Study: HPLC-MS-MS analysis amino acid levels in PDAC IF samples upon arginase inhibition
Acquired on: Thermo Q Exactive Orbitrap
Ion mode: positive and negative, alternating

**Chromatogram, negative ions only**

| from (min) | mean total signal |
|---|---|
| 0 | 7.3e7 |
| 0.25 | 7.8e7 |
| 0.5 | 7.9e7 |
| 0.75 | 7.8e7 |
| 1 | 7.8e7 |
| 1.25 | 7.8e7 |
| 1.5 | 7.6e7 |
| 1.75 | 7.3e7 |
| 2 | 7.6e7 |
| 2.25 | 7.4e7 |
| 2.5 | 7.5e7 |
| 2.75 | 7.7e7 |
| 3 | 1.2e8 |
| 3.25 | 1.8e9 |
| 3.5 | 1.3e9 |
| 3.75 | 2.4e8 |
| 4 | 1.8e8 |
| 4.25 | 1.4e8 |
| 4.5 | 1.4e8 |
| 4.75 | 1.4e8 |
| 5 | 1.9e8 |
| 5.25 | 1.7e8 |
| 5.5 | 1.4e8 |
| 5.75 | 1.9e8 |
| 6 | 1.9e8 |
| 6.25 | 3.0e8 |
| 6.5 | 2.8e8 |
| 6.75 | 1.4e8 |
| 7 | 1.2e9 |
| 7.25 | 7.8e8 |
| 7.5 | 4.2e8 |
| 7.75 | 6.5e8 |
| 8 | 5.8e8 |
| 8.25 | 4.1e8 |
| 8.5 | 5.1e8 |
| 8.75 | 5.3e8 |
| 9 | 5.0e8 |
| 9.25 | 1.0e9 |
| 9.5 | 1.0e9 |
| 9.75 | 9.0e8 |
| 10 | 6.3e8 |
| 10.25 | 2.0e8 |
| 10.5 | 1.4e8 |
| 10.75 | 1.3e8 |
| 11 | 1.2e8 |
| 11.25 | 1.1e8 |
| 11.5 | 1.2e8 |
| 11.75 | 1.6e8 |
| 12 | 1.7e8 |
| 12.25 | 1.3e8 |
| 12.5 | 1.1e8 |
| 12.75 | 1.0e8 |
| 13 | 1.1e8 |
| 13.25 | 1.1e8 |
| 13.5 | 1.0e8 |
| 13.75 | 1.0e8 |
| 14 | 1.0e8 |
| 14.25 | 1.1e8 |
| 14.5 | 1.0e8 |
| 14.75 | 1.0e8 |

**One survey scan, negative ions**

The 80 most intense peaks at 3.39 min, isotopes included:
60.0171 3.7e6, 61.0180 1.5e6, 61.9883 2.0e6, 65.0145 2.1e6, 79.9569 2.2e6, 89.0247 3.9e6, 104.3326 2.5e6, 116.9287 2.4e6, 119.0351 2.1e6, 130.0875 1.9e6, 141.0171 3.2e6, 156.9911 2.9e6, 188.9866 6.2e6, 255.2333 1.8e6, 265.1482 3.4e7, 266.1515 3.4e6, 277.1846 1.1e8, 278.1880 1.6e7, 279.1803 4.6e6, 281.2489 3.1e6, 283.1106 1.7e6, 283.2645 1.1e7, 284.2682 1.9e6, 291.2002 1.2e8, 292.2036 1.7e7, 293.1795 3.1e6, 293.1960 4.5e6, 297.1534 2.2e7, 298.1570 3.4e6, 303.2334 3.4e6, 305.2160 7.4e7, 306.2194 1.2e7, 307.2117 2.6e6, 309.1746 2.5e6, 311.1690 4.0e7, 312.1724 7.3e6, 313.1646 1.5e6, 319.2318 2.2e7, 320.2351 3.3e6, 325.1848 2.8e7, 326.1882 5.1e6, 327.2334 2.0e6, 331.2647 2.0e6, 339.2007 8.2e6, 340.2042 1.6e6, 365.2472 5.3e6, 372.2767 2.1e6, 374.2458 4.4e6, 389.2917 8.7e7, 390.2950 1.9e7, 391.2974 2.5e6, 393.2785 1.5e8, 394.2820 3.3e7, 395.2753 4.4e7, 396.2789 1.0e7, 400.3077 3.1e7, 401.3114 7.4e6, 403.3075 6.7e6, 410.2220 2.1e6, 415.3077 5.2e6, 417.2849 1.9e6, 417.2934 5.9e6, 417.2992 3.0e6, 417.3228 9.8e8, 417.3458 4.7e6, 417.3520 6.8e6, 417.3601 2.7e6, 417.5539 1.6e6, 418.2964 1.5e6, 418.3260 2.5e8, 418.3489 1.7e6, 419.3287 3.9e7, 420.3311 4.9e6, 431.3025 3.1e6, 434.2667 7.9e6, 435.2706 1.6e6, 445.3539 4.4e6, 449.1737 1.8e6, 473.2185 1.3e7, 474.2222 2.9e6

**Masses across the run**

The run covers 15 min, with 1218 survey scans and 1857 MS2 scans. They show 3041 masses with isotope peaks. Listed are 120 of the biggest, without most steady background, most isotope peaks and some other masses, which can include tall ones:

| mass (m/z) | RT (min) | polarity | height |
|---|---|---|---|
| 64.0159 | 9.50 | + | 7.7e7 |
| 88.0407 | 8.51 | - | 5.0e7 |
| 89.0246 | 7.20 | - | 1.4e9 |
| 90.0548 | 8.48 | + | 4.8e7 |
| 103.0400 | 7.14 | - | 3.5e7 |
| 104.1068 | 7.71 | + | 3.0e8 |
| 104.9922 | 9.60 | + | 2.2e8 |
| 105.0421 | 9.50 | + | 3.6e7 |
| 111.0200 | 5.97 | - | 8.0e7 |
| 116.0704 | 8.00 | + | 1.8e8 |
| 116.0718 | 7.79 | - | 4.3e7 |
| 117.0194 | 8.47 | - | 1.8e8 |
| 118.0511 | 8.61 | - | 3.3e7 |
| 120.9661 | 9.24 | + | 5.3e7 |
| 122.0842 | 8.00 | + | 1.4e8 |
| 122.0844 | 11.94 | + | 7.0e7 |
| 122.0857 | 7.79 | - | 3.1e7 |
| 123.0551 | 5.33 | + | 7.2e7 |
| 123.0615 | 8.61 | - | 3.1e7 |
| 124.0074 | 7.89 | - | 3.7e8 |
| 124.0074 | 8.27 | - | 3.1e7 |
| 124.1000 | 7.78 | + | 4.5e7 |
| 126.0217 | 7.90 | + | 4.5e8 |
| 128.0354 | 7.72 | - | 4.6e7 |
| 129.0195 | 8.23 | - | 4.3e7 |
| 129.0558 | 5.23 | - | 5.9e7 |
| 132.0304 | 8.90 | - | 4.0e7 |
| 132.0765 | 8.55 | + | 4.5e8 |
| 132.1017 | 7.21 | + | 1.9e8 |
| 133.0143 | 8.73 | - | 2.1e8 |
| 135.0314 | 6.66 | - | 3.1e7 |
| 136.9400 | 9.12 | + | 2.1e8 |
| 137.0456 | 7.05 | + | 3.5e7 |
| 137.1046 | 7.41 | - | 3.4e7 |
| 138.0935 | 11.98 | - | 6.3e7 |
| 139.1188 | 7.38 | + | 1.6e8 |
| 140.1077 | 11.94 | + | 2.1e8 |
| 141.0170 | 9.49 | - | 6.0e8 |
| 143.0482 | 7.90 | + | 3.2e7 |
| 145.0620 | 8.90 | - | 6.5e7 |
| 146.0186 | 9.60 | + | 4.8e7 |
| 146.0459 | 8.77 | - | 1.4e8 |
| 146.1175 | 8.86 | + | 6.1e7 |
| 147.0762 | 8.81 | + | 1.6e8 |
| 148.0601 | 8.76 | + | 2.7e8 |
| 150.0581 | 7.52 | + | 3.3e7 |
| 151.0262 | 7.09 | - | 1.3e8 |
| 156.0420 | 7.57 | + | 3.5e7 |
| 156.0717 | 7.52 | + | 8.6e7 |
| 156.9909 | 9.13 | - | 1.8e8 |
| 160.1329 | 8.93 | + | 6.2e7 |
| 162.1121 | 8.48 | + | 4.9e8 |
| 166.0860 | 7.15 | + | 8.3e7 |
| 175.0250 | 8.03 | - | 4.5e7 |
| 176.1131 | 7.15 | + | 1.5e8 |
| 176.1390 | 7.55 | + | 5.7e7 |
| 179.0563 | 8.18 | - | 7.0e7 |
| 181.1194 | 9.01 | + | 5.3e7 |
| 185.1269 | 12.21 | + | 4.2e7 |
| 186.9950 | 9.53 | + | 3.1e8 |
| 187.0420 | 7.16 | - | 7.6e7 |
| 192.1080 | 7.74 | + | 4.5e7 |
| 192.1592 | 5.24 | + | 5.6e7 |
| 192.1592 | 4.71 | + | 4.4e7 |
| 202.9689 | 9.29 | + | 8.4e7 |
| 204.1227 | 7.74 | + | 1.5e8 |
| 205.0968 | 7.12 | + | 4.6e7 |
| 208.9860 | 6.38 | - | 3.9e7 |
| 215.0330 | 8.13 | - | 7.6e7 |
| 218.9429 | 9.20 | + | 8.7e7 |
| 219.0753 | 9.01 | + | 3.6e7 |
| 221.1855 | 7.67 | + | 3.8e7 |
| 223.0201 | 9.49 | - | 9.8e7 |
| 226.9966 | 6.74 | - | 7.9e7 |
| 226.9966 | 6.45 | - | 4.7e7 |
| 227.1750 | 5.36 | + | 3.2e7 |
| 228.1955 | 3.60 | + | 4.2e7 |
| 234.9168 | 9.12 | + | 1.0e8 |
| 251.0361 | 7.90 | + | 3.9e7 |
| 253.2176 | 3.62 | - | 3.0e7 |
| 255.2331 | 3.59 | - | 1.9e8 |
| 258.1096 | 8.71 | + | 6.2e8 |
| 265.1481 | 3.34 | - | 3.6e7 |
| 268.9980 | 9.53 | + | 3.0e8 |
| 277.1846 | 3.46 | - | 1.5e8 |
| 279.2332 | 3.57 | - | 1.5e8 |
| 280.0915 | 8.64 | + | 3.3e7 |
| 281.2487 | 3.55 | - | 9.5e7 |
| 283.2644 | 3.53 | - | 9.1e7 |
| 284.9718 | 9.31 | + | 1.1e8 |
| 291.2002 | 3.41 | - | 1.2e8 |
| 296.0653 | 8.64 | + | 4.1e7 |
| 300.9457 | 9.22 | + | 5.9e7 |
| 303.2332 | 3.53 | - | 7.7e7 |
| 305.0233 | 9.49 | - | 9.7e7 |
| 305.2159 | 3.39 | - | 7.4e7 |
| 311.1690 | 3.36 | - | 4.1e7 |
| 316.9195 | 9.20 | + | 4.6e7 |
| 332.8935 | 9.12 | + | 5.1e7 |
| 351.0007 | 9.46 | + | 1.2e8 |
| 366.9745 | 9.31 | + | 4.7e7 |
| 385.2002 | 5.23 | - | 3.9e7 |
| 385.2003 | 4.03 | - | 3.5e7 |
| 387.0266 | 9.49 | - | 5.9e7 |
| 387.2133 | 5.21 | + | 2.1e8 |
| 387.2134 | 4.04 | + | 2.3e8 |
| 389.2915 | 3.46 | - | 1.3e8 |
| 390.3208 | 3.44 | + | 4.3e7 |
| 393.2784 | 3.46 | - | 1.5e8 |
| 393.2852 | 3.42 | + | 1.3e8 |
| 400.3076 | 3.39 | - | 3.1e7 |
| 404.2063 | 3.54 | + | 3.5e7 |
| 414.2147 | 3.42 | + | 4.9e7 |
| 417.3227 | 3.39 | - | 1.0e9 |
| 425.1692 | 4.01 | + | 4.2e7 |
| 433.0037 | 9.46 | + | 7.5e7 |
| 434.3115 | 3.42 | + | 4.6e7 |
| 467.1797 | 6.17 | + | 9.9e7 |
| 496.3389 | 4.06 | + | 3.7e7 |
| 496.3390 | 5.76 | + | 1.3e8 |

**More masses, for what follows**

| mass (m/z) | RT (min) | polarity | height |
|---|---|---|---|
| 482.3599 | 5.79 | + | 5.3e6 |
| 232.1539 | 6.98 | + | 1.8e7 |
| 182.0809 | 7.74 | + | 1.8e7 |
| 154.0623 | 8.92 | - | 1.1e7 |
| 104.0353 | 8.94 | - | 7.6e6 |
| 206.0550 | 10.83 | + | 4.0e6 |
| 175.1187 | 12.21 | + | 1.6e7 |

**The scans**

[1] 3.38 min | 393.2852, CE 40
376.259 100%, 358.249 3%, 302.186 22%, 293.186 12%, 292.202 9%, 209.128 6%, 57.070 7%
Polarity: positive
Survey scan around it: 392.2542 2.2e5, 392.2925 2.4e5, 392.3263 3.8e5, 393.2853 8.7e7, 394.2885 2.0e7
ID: Tentatively CC(C)(C)C(=O)Nc1cc(NC(=O)C(C)(C)C)cc(NC(=O)C(C)(C)C)c1 (C21H33N3O3, [M+NH4]+). Estimated probability 0.65.
Structure candidates for C21H33N3O3 [M+NH4]+, most likely first: CC(C)(C)C(=O)Nc1cc(NC(=O)C(C)(C)C)cc(NC(=O)C(C)(C)C)c1 65%; N-[3,5-bis(2-methylbutanoylamino)phenyl]-2-methylbutanamide, CCC(C)C(=O)Nc1cc(NC(=O)C(C)CC)cc(NC(=O)C(C)CC)c1 5%; something else 30%
Assigned peaks: 57.070: C4H9+; 209.128: C11H17N2O2+; 292.202: C16H26N3O2+; 293.186: C16H25N2O3+; 376.259: C21H34N3O3+

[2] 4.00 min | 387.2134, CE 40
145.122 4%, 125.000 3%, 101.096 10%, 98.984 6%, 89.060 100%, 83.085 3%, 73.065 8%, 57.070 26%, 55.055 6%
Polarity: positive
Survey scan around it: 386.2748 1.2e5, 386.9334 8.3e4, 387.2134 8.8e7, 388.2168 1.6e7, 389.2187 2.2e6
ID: Tentatively bis[2-(2-butoxyethoxy)ethyl] hydrogen phosphate, CCCCOCCOCCOP(=O)(O)OCCOCCOCCCC (C16H35O8P, [M+H]+). Estimated probability 0.70. Likely class: Organic phosphoric acids and derivatives.
Structure candidates for C16H35O8P [M+H]+, most likely first: bis[2-(2-butoxyethoxy)ethyl] hydrogen phosphate, CCCCOCCOCCOP(=O)(O)OCCOCCOCCCC 70%; something else 30%
Assigned peaks: 55.055: C4H7+; 57.070: C4H9+; 73.065: C4H9O+; 89.060: C4H9O2+; 98.984: H4O4P+; 101.096: C6H13O+; 145.122: C8H17O2+

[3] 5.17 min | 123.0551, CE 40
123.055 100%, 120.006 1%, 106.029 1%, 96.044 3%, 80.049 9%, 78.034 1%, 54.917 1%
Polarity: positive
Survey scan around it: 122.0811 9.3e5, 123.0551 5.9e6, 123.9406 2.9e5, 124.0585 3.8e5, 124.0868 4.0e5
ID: Likely Nicotinamide, NC(=O)c1cccnc1 (C6H6N2O, [M+H]+). Estimated probability 0.89. Likely class: Pyridines and derivatives.
Structure candidates for C6H6N2O [M+H]+, most likely first: Nicotinamide, NC(=O)c1cccnc1 89%; something else 11%
Assigned peaks: 78.034: C5H4N+; 80.049: C5H6N+; 96.044: C5H6NO+; 106.029: C6H4NO+; 123.055: C6H7N2O+ precursor

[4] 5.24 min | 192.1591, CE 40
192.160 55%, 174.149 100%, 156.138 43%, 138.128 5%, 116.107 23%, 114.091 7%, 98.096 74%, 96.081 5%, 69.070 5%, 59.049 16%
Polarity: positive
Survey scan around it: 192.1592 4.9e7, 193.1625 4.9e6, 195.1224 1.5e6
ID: Triisopropanolamine, C9H21NO3, [M+H]+, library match (level 2). SMILES CC(O)CN(CC(C)O)CC(C)O.
Assigned peaks: 59.049: C3H7O+; 96.081: C6H10N+; 98.096: C6H12N+; 114.091: C6H12NO+; 116.107: C6H14NO+; 138.128: C9H16N+; 156.138: C9H18NO+; 174.149: C9H20NO2+; 192.160: C9H22NO3+ precursor

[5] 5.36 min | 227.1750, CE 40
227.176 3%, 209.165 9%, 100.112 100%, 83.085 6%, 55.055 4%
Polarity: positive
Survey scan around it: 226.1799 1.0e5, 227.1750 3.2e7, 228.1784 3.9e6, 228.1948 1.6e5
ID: Tentatively 1,8-diazacyclotetradecane-2,7-dione, O=C1CCCCC(=O)NCCCCCCN1 (C12H22N2O2, [M+H]+). Estimated probability 0.64.
Structure candidates for C12H22N2O2 [M+H]+, most likely first: 1,8-diazacyclotetradecane-2,7-dione, O=C1CCCCC(=O)NCCCCCCN1 64%; something else 36%
Assigned peaks: 83.085: C6H11+; 100.112: C6H14N+; 209.165: C12H21N2O+; 227.176: C12H23N2O2+ precursor

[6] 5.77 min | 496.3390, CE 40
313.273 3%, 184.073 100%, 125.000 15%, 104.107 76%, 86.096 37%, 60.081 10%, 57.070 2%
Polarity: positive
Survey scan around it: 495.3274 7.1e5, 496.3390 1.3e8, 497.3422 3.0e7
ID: Fragments are those of a lysophosphatidylcholine. Mass fits LPC 16:0, C24H50NO7P, as [M+H]+. Branching and the place of the chain on the backbone are not determined.
Assigned peaks: 60.081: C3H10N+; 86.096: C5H12N+; 104.107: C5H14NO+; 125.000: C2H6O4P+; 184.073: C5H15NO4P+

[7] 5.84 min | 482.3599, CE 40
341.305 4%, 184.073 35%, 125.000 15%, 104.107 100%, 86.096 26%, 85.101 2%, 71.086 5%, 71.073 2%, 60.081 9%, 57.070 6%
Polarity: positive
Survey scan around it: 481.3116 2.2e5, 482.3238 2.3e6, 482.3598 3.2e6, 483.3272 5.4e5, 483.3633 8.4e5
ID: [M+H]+ of LPC O-16:0, C24H52NO6P; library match, given at the level the spectrum supports. The spectrum gives chain length, not branching or attachment site.
Assigned peaks: 57.070: C4H9+; 60.081: C3H10N+; 71.086: C5H11+; 85.101: C6H13+; 86.096: C5H12N+; 104.107: C5H14NO+; 125.000: C2H6O4P+; 184.073: C5H15NO4P+

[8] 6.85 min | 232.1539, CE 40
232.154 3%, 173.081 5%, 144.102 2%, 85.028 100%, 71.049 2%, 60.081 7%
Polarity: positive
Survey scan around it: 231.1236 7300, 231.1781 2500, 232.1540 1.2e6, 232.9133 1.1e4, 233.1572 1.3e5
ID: C11H22NO4, seen as [M]+: CAR 4:0.
Assigned peaks: 60.081: C3H10N+; 71.049: C4H7O+; 85.028: C4H5O2+; 144.102: C7H14NO2+; 173.081: C8H13O4+; 232.154: C11H22NO4+ precursor

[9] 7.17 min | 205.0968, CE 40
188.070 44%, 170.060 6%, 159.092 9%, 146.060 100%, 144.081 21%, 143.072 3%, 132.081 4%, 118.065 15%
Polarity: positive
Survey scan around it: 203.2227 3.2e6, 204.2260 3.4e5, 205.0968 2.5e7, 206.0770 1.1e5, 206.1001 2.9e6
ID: [M+H]+ of Tryptophan (C11H12N2O2); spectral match. NC(Cc1c[nH]c2ccccc12)C(=O)O. (Organoheterocyclic compounds > Indoles and derivatives).
Assigned peaks: 118.065: C8H8N+ (piece *c1c[nH]c2ccccc12); 132.081: C9H10N+ (piece *Cc1c[nH]c2ccccc12); 144.081: C10H10N+; 146.060: C9H8NO+; 159.092: C10H11N2+ tryptophan immonium; 170.060: C11H8NO+; 188.070: C11H10NO2+

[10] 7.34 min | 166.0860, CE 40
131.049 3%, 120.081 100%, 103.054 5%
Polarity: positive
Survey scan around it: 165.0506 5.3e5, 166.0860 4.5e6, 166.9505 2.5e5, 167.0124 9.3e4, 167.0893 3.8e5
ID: [M+H]+ of C9H11NO2: Phenylalanine, NC(Cc1ccccc1)C(=O)O. Estimated probability 0.94. Likely class: Carboxylic acids and derivatives.
Structure candidates for C9H11NO2 [M+H]+, most likely first: Phenylalanine, NC(Cc1ccccc1)C(=O)O 94%; something else 6%
Assigned peaks: 103.054: C8H7+; 120.081: C8H10N+ phenylalanine immonium

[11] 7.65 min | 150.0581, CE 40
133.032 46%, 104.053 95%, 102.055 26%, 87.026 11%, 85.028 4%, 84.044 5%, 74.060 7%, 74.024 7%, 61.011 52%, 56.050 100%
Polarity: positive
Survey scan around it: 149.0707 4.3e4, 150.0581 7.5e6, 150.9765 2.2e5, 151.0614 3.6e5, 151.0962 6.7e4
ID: [M+H]+, C5H11NO2S, CSCCC(N)C(=O)O, Methionine [level 2]. Class: Carboxylic acids and derivatives.
Assigned peaks: 56.050: C3H6N+; 61.011: C2H5S+; 74.024: C2H4NO2+; 74.060: C3H8NO+; 84.044: C4H6NO+; 85.028: C4H5O2+; 87.026: C4H7S+; 102.055: C4H8NO2+; 104.053: C4H10NS+; 133.032: C5H9O2S+

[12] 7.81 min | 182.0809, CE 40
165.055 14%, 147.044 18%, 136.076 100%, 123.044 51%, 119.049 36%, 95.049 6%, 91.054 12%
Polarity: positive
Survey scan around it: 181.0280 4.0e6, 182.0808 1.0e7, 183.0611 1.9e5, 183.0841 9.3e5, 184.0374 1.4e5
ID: Tyrosine, C9H11NO3, [M+H]+, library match (level 2). SMILES NC(Cc1ccc(O)cc1)C(=O)O A positional isomer or stereoisomer could give the same spectrum.
Assigned peaks: 91.054: C7H7+; 95.049: C6H7O+; 119.049: C8H7O+; 123.044: C7H7O2+; 136.076: C8H10NO+; 147.044: C9H7O2+; 165.055: C9H9O3+

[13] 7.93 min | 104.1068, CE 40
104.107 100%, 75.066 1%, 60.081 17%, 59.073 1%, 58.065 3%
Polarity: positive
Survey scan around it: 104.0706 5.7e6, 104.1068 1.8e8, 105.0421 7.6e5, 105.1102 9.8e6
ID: [M]+ of C5H14NO: Choline, C[N+](C)(C)CCO. Estimated probability 0.93. Likely class: Organonitrogen compounds.
Structure candidates for C5H14NO [M]+, most likely first: Choline, C[N+](C)(C)CCO 93%; something else 7%
Assigned peaks: 58.065: C3H8N+ dimethyliminium; 60.081: C3H10N+ protonated trimethylamine; 104.107: C5H14NO+ precursor

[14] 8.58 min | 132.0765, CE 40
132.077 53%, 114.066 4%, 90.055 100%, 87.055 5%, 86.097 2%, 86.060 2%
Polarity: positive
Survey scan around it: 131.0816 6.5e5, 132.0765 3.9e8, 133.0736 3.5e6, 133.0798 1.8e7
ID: Likely Creatine, CN(CC(=O)O)C(=N)N (C4H9N3O2, [M+H]+). Estimated probability 0.88. Likely class: Carboxylic acids and derivatives.
Structure candidates for C4H9N3O2 [M+H]+, most likely first: Creatine, CN(CC(=O)O)C(=N)N 88%; something else 12%
Assigned peaks: 87.055: C3H7N2O+; 90.055: C3H8NO2+; 114.066: C4H8N3O+; 132.077: C4H10N3O2+ precursor

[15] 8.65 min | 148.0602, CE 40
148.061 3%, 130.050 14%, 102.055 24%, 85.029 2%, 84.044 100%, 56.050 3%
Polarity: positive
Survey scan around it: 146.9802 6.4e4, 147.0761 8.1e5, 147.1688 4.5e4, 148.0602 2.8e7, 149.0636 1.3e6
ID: glutamic acid, C5H9NO4, [M+H]+, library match (level 2). SMILES NC(CCC(=O)O)C(=O)O.
Assigned peaks: 56.050: C3H6N+; 84.044: C4H6NO+; 85.029: C4H5O2+; 102.055: C4H8NO2+; 130.050: C5H8NO3+; 148.061: C5H10NO4+ precursor

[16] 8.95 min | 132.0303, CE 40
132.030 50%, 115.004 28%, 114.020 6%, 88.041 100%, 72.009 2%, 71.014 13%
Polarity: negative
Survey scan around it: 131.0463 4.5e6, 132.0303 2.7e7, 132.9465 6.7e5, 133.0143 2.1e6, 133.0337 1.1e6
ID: [M-H]- of C4H7NO4: Aspartic acid, NC(CC(=O)O)C(=O)O. Estimated probability 0.97. Likely class: Carboxylic acids and derivatives.
Structure candidates for C4H7NO4 [M-H]-, most likely first: Aspartic acid, NC(CC(=O)O)C(=O)O 97%; something else 3%
Assigned peaks: 71.014: C3H3O2-; 88.041: C3H6NO2-; 114.020: C4H4NO3-; 115.004: C4H3O4-; 132.030: C4H6NO4- precursor

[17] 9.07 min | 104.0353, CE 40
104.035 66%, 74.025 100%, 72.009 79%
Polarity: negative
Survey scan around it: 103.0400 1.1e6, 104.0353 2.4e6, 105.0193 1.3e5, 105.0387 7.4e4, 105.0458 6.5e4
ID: Likely SERINE, NC(CO)C(=O)O (C3H7NO3, [M-H]-). Estimated probability 0.89.
Structure candidates for C3H7NO3 [M-H]-, most likely first: SERINE, NC(CO)C(=O)O 89%; something else 11%
Assigned peaks: 72.009: C2H2NO2-; 74.025: C2H4NO2- glycinate; 104.035: C3H6NO3- precursor

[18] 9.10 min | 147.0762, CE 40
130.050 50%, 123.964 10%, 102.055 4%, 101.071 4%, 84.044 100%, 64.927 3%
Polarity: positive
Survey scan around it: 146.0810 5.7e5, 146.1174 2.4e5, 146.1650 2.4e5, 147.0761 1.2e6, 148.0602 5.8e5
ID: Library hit: Glutamine; C5H10N2O3; [M+H]+; C(N)(CCC(=N)O)C(=O)O.
Assigned peaks: 84.044: C4H6NO+; 101.071: C4H9N2O+; 102.055: C4H8NO2+; 130.050: C5H8NO3+

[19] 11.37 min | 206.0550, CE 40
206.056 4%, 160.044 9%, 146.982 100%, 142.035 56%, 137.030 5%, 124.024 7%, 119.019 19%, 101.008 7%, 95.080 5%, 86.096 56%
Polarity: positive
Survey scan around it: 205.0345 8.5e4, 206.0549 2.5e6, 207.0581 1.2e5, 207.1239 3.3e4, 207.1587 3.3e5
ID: Tentatively Phosphocholine, C[N+](C)(C)CCOP(=O)([O-])O (C5H14NO4P, [M+Na]+). Estimated probability 0.65.
Structure candidates for C5H14NO4P [M+Na]+, most likely first: Phosphocholine, C[N+](C)(C)CCOP(=O)([O-])O 65%; something else 35%
Assigned peaks: 86.096: C5H12N+; 146.982: C2H5NaO4P+; 206.056: C5H14NNaO4P+ precursor

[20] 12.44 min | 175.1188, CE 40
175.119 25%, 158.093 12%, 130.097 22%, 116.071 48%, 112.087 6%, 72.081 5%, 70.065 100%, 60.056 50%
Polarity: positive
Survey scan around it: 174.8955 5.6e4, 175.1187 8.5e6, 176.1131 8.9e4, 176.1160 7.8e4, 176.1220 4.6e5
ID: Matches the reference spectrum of Arginine. Formula C6H14N4O2, ion [M+H]+, structure N=C(N)NCCCC(N)C(=O)O.
Assigned peaks: 70.065: C4H8N+; 72.081: C4H10N+; 112.087: C5H10N3+; 116.071: C5H10NO2+ (piece *CCCC(N)C(=O)O); 130.097: C5H12N3O+; 158.093: C6H12N3O2+; 175.119: C6H15N4O2+ precursor

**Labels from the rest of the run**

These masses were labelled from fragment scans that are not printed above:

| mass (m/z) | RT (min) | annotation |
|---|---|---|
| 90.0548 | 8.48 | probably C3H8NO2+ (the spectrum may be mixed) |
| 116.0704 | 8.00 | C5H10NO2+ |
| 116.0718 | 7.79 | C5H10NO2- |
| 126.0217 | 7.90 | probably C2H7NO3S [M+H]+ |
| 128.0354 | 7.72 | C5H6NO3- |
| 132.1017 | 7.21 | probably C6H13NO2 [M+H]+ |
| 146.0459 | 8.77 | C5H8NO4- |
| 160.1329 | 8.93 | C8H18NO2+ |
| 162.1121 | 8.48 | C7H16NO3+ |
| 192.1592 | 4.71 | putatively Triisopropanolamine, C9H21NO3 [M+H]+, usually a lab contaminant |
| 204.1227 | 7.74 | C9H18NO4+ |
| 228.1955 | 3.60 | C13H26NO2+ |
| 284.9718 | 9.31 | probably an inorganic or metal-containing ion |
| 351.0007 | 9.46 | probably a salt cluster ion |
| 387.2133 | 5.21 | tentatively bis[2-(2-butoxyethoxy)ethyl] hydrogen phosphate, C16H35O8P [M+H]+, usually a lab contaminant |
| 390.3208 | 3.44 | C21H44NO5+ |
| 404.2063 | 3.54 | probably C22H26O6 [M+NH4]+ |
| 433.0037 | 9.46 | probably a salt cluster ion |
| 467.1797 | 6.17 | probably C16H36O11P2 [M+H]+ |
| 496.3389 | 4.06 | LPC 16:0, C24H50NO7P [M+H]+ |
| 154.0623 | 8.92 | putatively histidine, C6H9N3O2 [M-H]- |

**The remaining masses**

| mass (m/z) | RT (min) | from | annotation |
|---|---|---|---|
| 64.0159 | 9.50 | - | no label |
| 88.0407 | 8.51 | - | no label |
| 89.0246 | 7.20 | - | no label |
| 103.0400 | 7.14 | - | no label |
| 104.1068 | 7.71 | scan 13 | Choline, C5H14NO [M]+ |
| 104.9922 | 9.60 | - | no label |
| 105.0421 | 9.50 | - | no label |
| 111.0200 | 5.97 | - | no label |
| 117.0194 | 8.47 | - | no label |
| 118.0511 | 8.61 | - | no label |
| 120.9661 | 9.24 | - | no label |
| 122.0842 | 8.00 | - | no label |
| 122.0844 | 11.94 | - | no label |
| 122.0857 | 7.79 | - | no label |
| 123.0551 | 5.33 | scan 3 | likely Nicotinamide, C6H6N2O [M+H]+ |
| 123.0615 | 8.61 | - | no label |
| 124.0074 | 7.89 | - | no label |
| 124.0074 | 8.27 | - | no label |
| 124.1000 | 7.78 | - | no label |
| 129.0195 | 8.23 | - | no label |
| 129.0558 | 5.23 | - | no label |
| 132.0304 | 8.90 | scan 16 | Aspartic acid, C4H7NO4 [M-H]- |
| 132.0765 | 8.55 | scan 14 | likely Creatine, C4H9N3O2 [M+H]+ |
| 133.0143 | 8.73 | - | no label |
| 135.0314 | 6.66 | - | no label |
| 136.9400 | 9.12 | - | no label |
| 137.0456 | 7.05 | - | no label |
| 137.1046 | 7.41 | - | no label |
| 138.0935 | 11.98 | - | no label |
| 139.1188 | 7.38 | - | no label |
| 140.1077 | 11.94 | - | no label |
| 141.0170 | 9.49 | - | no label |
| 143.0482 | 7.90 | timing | probably [M+NH4]+ of the molecule that gives 126.0217 (C2H7NO3S) |
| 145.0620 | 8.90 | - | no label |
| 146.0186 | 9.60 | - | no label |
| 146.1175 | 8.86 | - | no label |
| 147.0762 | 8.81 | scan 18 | putatively Glutamine, C5H10N2O3 [M+H]+ |
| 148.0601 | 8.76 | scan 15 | putatively glutamic acid, C5H9NO4 [M+H]+ |
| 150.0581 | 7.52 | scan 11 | putatively Methionine, C5H11NO2S [M+H]+ |
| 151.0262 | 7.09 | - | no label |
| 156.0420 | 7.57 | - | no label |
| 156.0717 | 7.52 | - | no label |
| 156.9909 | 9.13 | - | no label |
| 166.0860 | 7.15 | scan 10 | Phenylalanine, C9H11NO2 [M+H]+ |
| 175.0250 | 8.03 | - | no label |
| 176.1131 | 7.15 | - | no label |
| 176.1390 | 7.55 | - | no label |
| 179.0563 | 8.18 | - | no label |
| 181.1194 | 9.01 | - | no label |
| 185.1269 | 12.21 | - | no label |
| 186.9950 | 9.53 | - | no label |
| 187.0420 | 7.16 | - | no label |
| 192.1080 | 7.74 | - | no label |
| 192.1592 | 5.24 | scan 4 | putatively Triisopropanolamine, C9H21NO3 [M+H]+, usually a lab contaminant |
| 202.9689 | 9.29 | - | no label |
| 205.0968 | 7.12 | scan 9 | putatively Tryptophan, C11H12N2O2 [M+H]+ |
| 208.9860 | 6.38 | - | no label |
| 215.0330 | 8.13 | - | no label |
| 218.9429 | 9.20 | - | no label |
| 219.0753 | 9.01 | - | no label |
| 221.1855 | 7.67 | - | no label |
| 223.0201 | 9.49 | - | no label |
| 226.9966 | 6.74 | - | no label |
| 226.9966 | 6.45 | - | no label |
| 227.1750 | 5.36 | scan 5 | tentatively 1,8-diazacyclotetradecane-2,7-dione, C12H22N2O2 [M+H]+, usually a lab contaminant |
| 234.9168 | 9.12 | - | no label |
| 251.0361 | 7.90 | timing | probably [2M+H]+ of the molecule that gives 126.0217 (C2H7NO3S) |
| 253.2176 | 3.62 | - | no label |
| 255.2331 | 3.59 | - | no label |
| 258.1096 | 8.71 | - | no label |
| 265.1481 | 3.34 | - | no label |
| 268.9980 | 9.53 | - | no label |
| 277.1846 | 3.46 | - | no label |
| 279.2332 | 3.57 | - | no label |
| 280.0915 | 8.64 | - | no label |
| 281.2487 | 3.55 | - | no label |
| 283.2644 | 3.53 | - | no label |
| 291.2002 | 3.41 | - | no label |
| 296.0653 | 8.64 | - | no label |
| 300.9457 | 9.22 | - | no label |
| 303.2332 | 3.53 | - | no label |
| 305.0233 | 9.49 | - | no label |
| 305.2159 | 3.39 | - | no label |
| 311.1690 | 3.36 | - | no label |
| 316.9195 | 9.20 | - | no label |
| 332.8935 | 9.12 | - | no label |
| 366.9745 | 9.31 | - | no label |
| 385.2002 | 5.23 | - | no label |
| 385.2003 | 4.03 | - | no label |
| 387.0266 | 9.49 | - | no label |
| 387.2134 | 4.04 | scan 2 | tentatively bis[2-(2-butoxyethoxy)ethyl] hydrogen phosphate, C16H35O8P [M+H]+, usually a lab contaminant |
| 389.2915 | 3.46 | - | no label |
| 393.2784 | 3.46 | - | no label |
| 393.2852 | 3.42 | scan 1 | tentatively CC(C)(C)C(=O)Nc1cc(NC(=O)C(C)(C)C)cc(NC(=O)C(C)(C)C)c1, C21H33N3O3 [M+NH4]+, usually a lab contaminant |
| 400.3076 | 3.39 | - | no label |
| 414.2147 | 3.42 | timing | probably [M+K]+ of the molecule that gives 393.2852 (C21H33N3O3), usually a lab contaminant |
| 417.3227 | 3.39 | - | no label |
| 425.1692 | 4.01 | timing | probably [M+K]+ of the molecule that gives 387.2134 (C16H35O8P), usually a lab contaminant |
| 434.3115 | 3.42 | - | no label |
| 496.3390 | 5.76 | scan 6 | LPC 16:0, C24H50NO7P [M+H]+ |
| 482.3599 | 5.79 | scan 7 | putatively LPC O-16:0, C24H52NO6P [M+H]+ |
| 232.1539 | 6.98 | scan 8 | putatively CAR 4:0, C11H22NO4 [M]+ |
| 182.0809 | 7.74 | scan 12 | putatively Tyrosine, C9H11NO3 [M+H]+ |
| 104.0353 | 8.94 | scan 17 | likely SERINE, C3H7NO3 [M-H]- |
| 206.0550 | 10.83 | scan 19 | tentatively Phosphocholine, C5H14NO4P [M+Na]+ |
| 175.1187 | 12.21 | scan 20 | putatively Arginine, C6H14N4O2 [M+H]+ |

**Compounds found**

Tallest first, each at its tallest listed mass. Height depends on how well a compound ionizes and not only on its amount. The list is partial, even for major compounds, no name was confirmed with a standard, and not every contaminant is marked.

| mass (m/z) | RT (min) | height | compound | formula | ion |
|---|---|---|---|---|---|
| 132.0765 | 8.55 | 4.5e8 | likely Creatine | C4H9N3O2 | [M+H]+ |
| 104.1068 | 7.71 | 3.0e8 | Choline | C5H14NO | [M]+ |
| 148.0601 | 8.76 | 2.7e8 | putatively glutamic acid | C5H9NO4 | [M+H]+ |
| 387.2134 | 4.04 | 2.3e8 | tentatively bis[2-(2-butoxyethoxy)ethyl] hydrogen phosphate, usually a lab contaminant | C16H35O8P | [M+H]+ |
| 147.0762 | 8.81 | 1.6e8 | putatively Glutamine | C5H10N2O3 | [M+H]+ |
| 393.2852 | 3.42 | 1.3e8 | tentatively CC(C)(C)C(=O)Nc1cc(NC(=O)C(C)(C)C)cc(NC(=O)C(C)(C)C)c1, usually a lab contaminant | C21H33N3O3 | [M+NH4]+ |
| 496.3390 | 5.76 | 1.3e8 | LPC 16:0 | C24H50NO7P | [M+H]+ |
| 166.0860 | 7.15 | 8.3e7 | Phenylalanine | C9H11NO2 | [M+H]+ |
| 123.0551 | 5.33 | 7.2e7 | likely Nicotinamide | C6H6N2O | [M+H]+ |
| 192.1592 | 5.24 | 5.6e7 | putatively Triisopropanolamine, usually a lab contaminant | C9H21NO3 | [M+H]+ |
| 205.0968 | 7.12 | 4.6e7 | putatively Tryptophan | C11H12N2O2 | [M+H]+ |
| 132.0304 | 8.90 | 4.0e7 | Aspartic acid | C4H7NO4 | [M-H]- |
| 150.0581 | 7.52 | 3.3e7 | putatively Methionine | C5H11NO2S | [M+H]+ |
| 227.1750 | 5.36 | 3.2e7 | tentatively 1,8-diazacyclotetradecane-2,7-dione, usually a lab contaminant | C12H22N2O2 | [M+H]+ |
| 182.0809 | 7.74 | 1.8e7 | putatively Tyrosine | C9H11NO3 | [M+H]+ |
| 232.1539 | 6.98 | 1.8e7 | putatively CAR 4:0 | C11H22NO4 | [M]+ |
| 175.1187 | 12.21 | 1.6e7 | putatively Arginine | C6H14N4O2 | [M+H]+ |
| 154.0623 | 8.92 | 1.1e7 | putatively histidine | C6H9N3O2 | [M-H]- |
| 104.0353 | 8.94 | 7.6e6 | likely SERINE | C3H7NO3 | [M-H]- |
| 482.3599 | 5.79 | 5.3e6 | putatively LPC O-16:0 | C24H52NO6P | [M+H]+ |
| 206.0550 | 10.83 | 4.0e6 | tentatively Phosphocholine | C5H14NO4P | [M+Na]+ |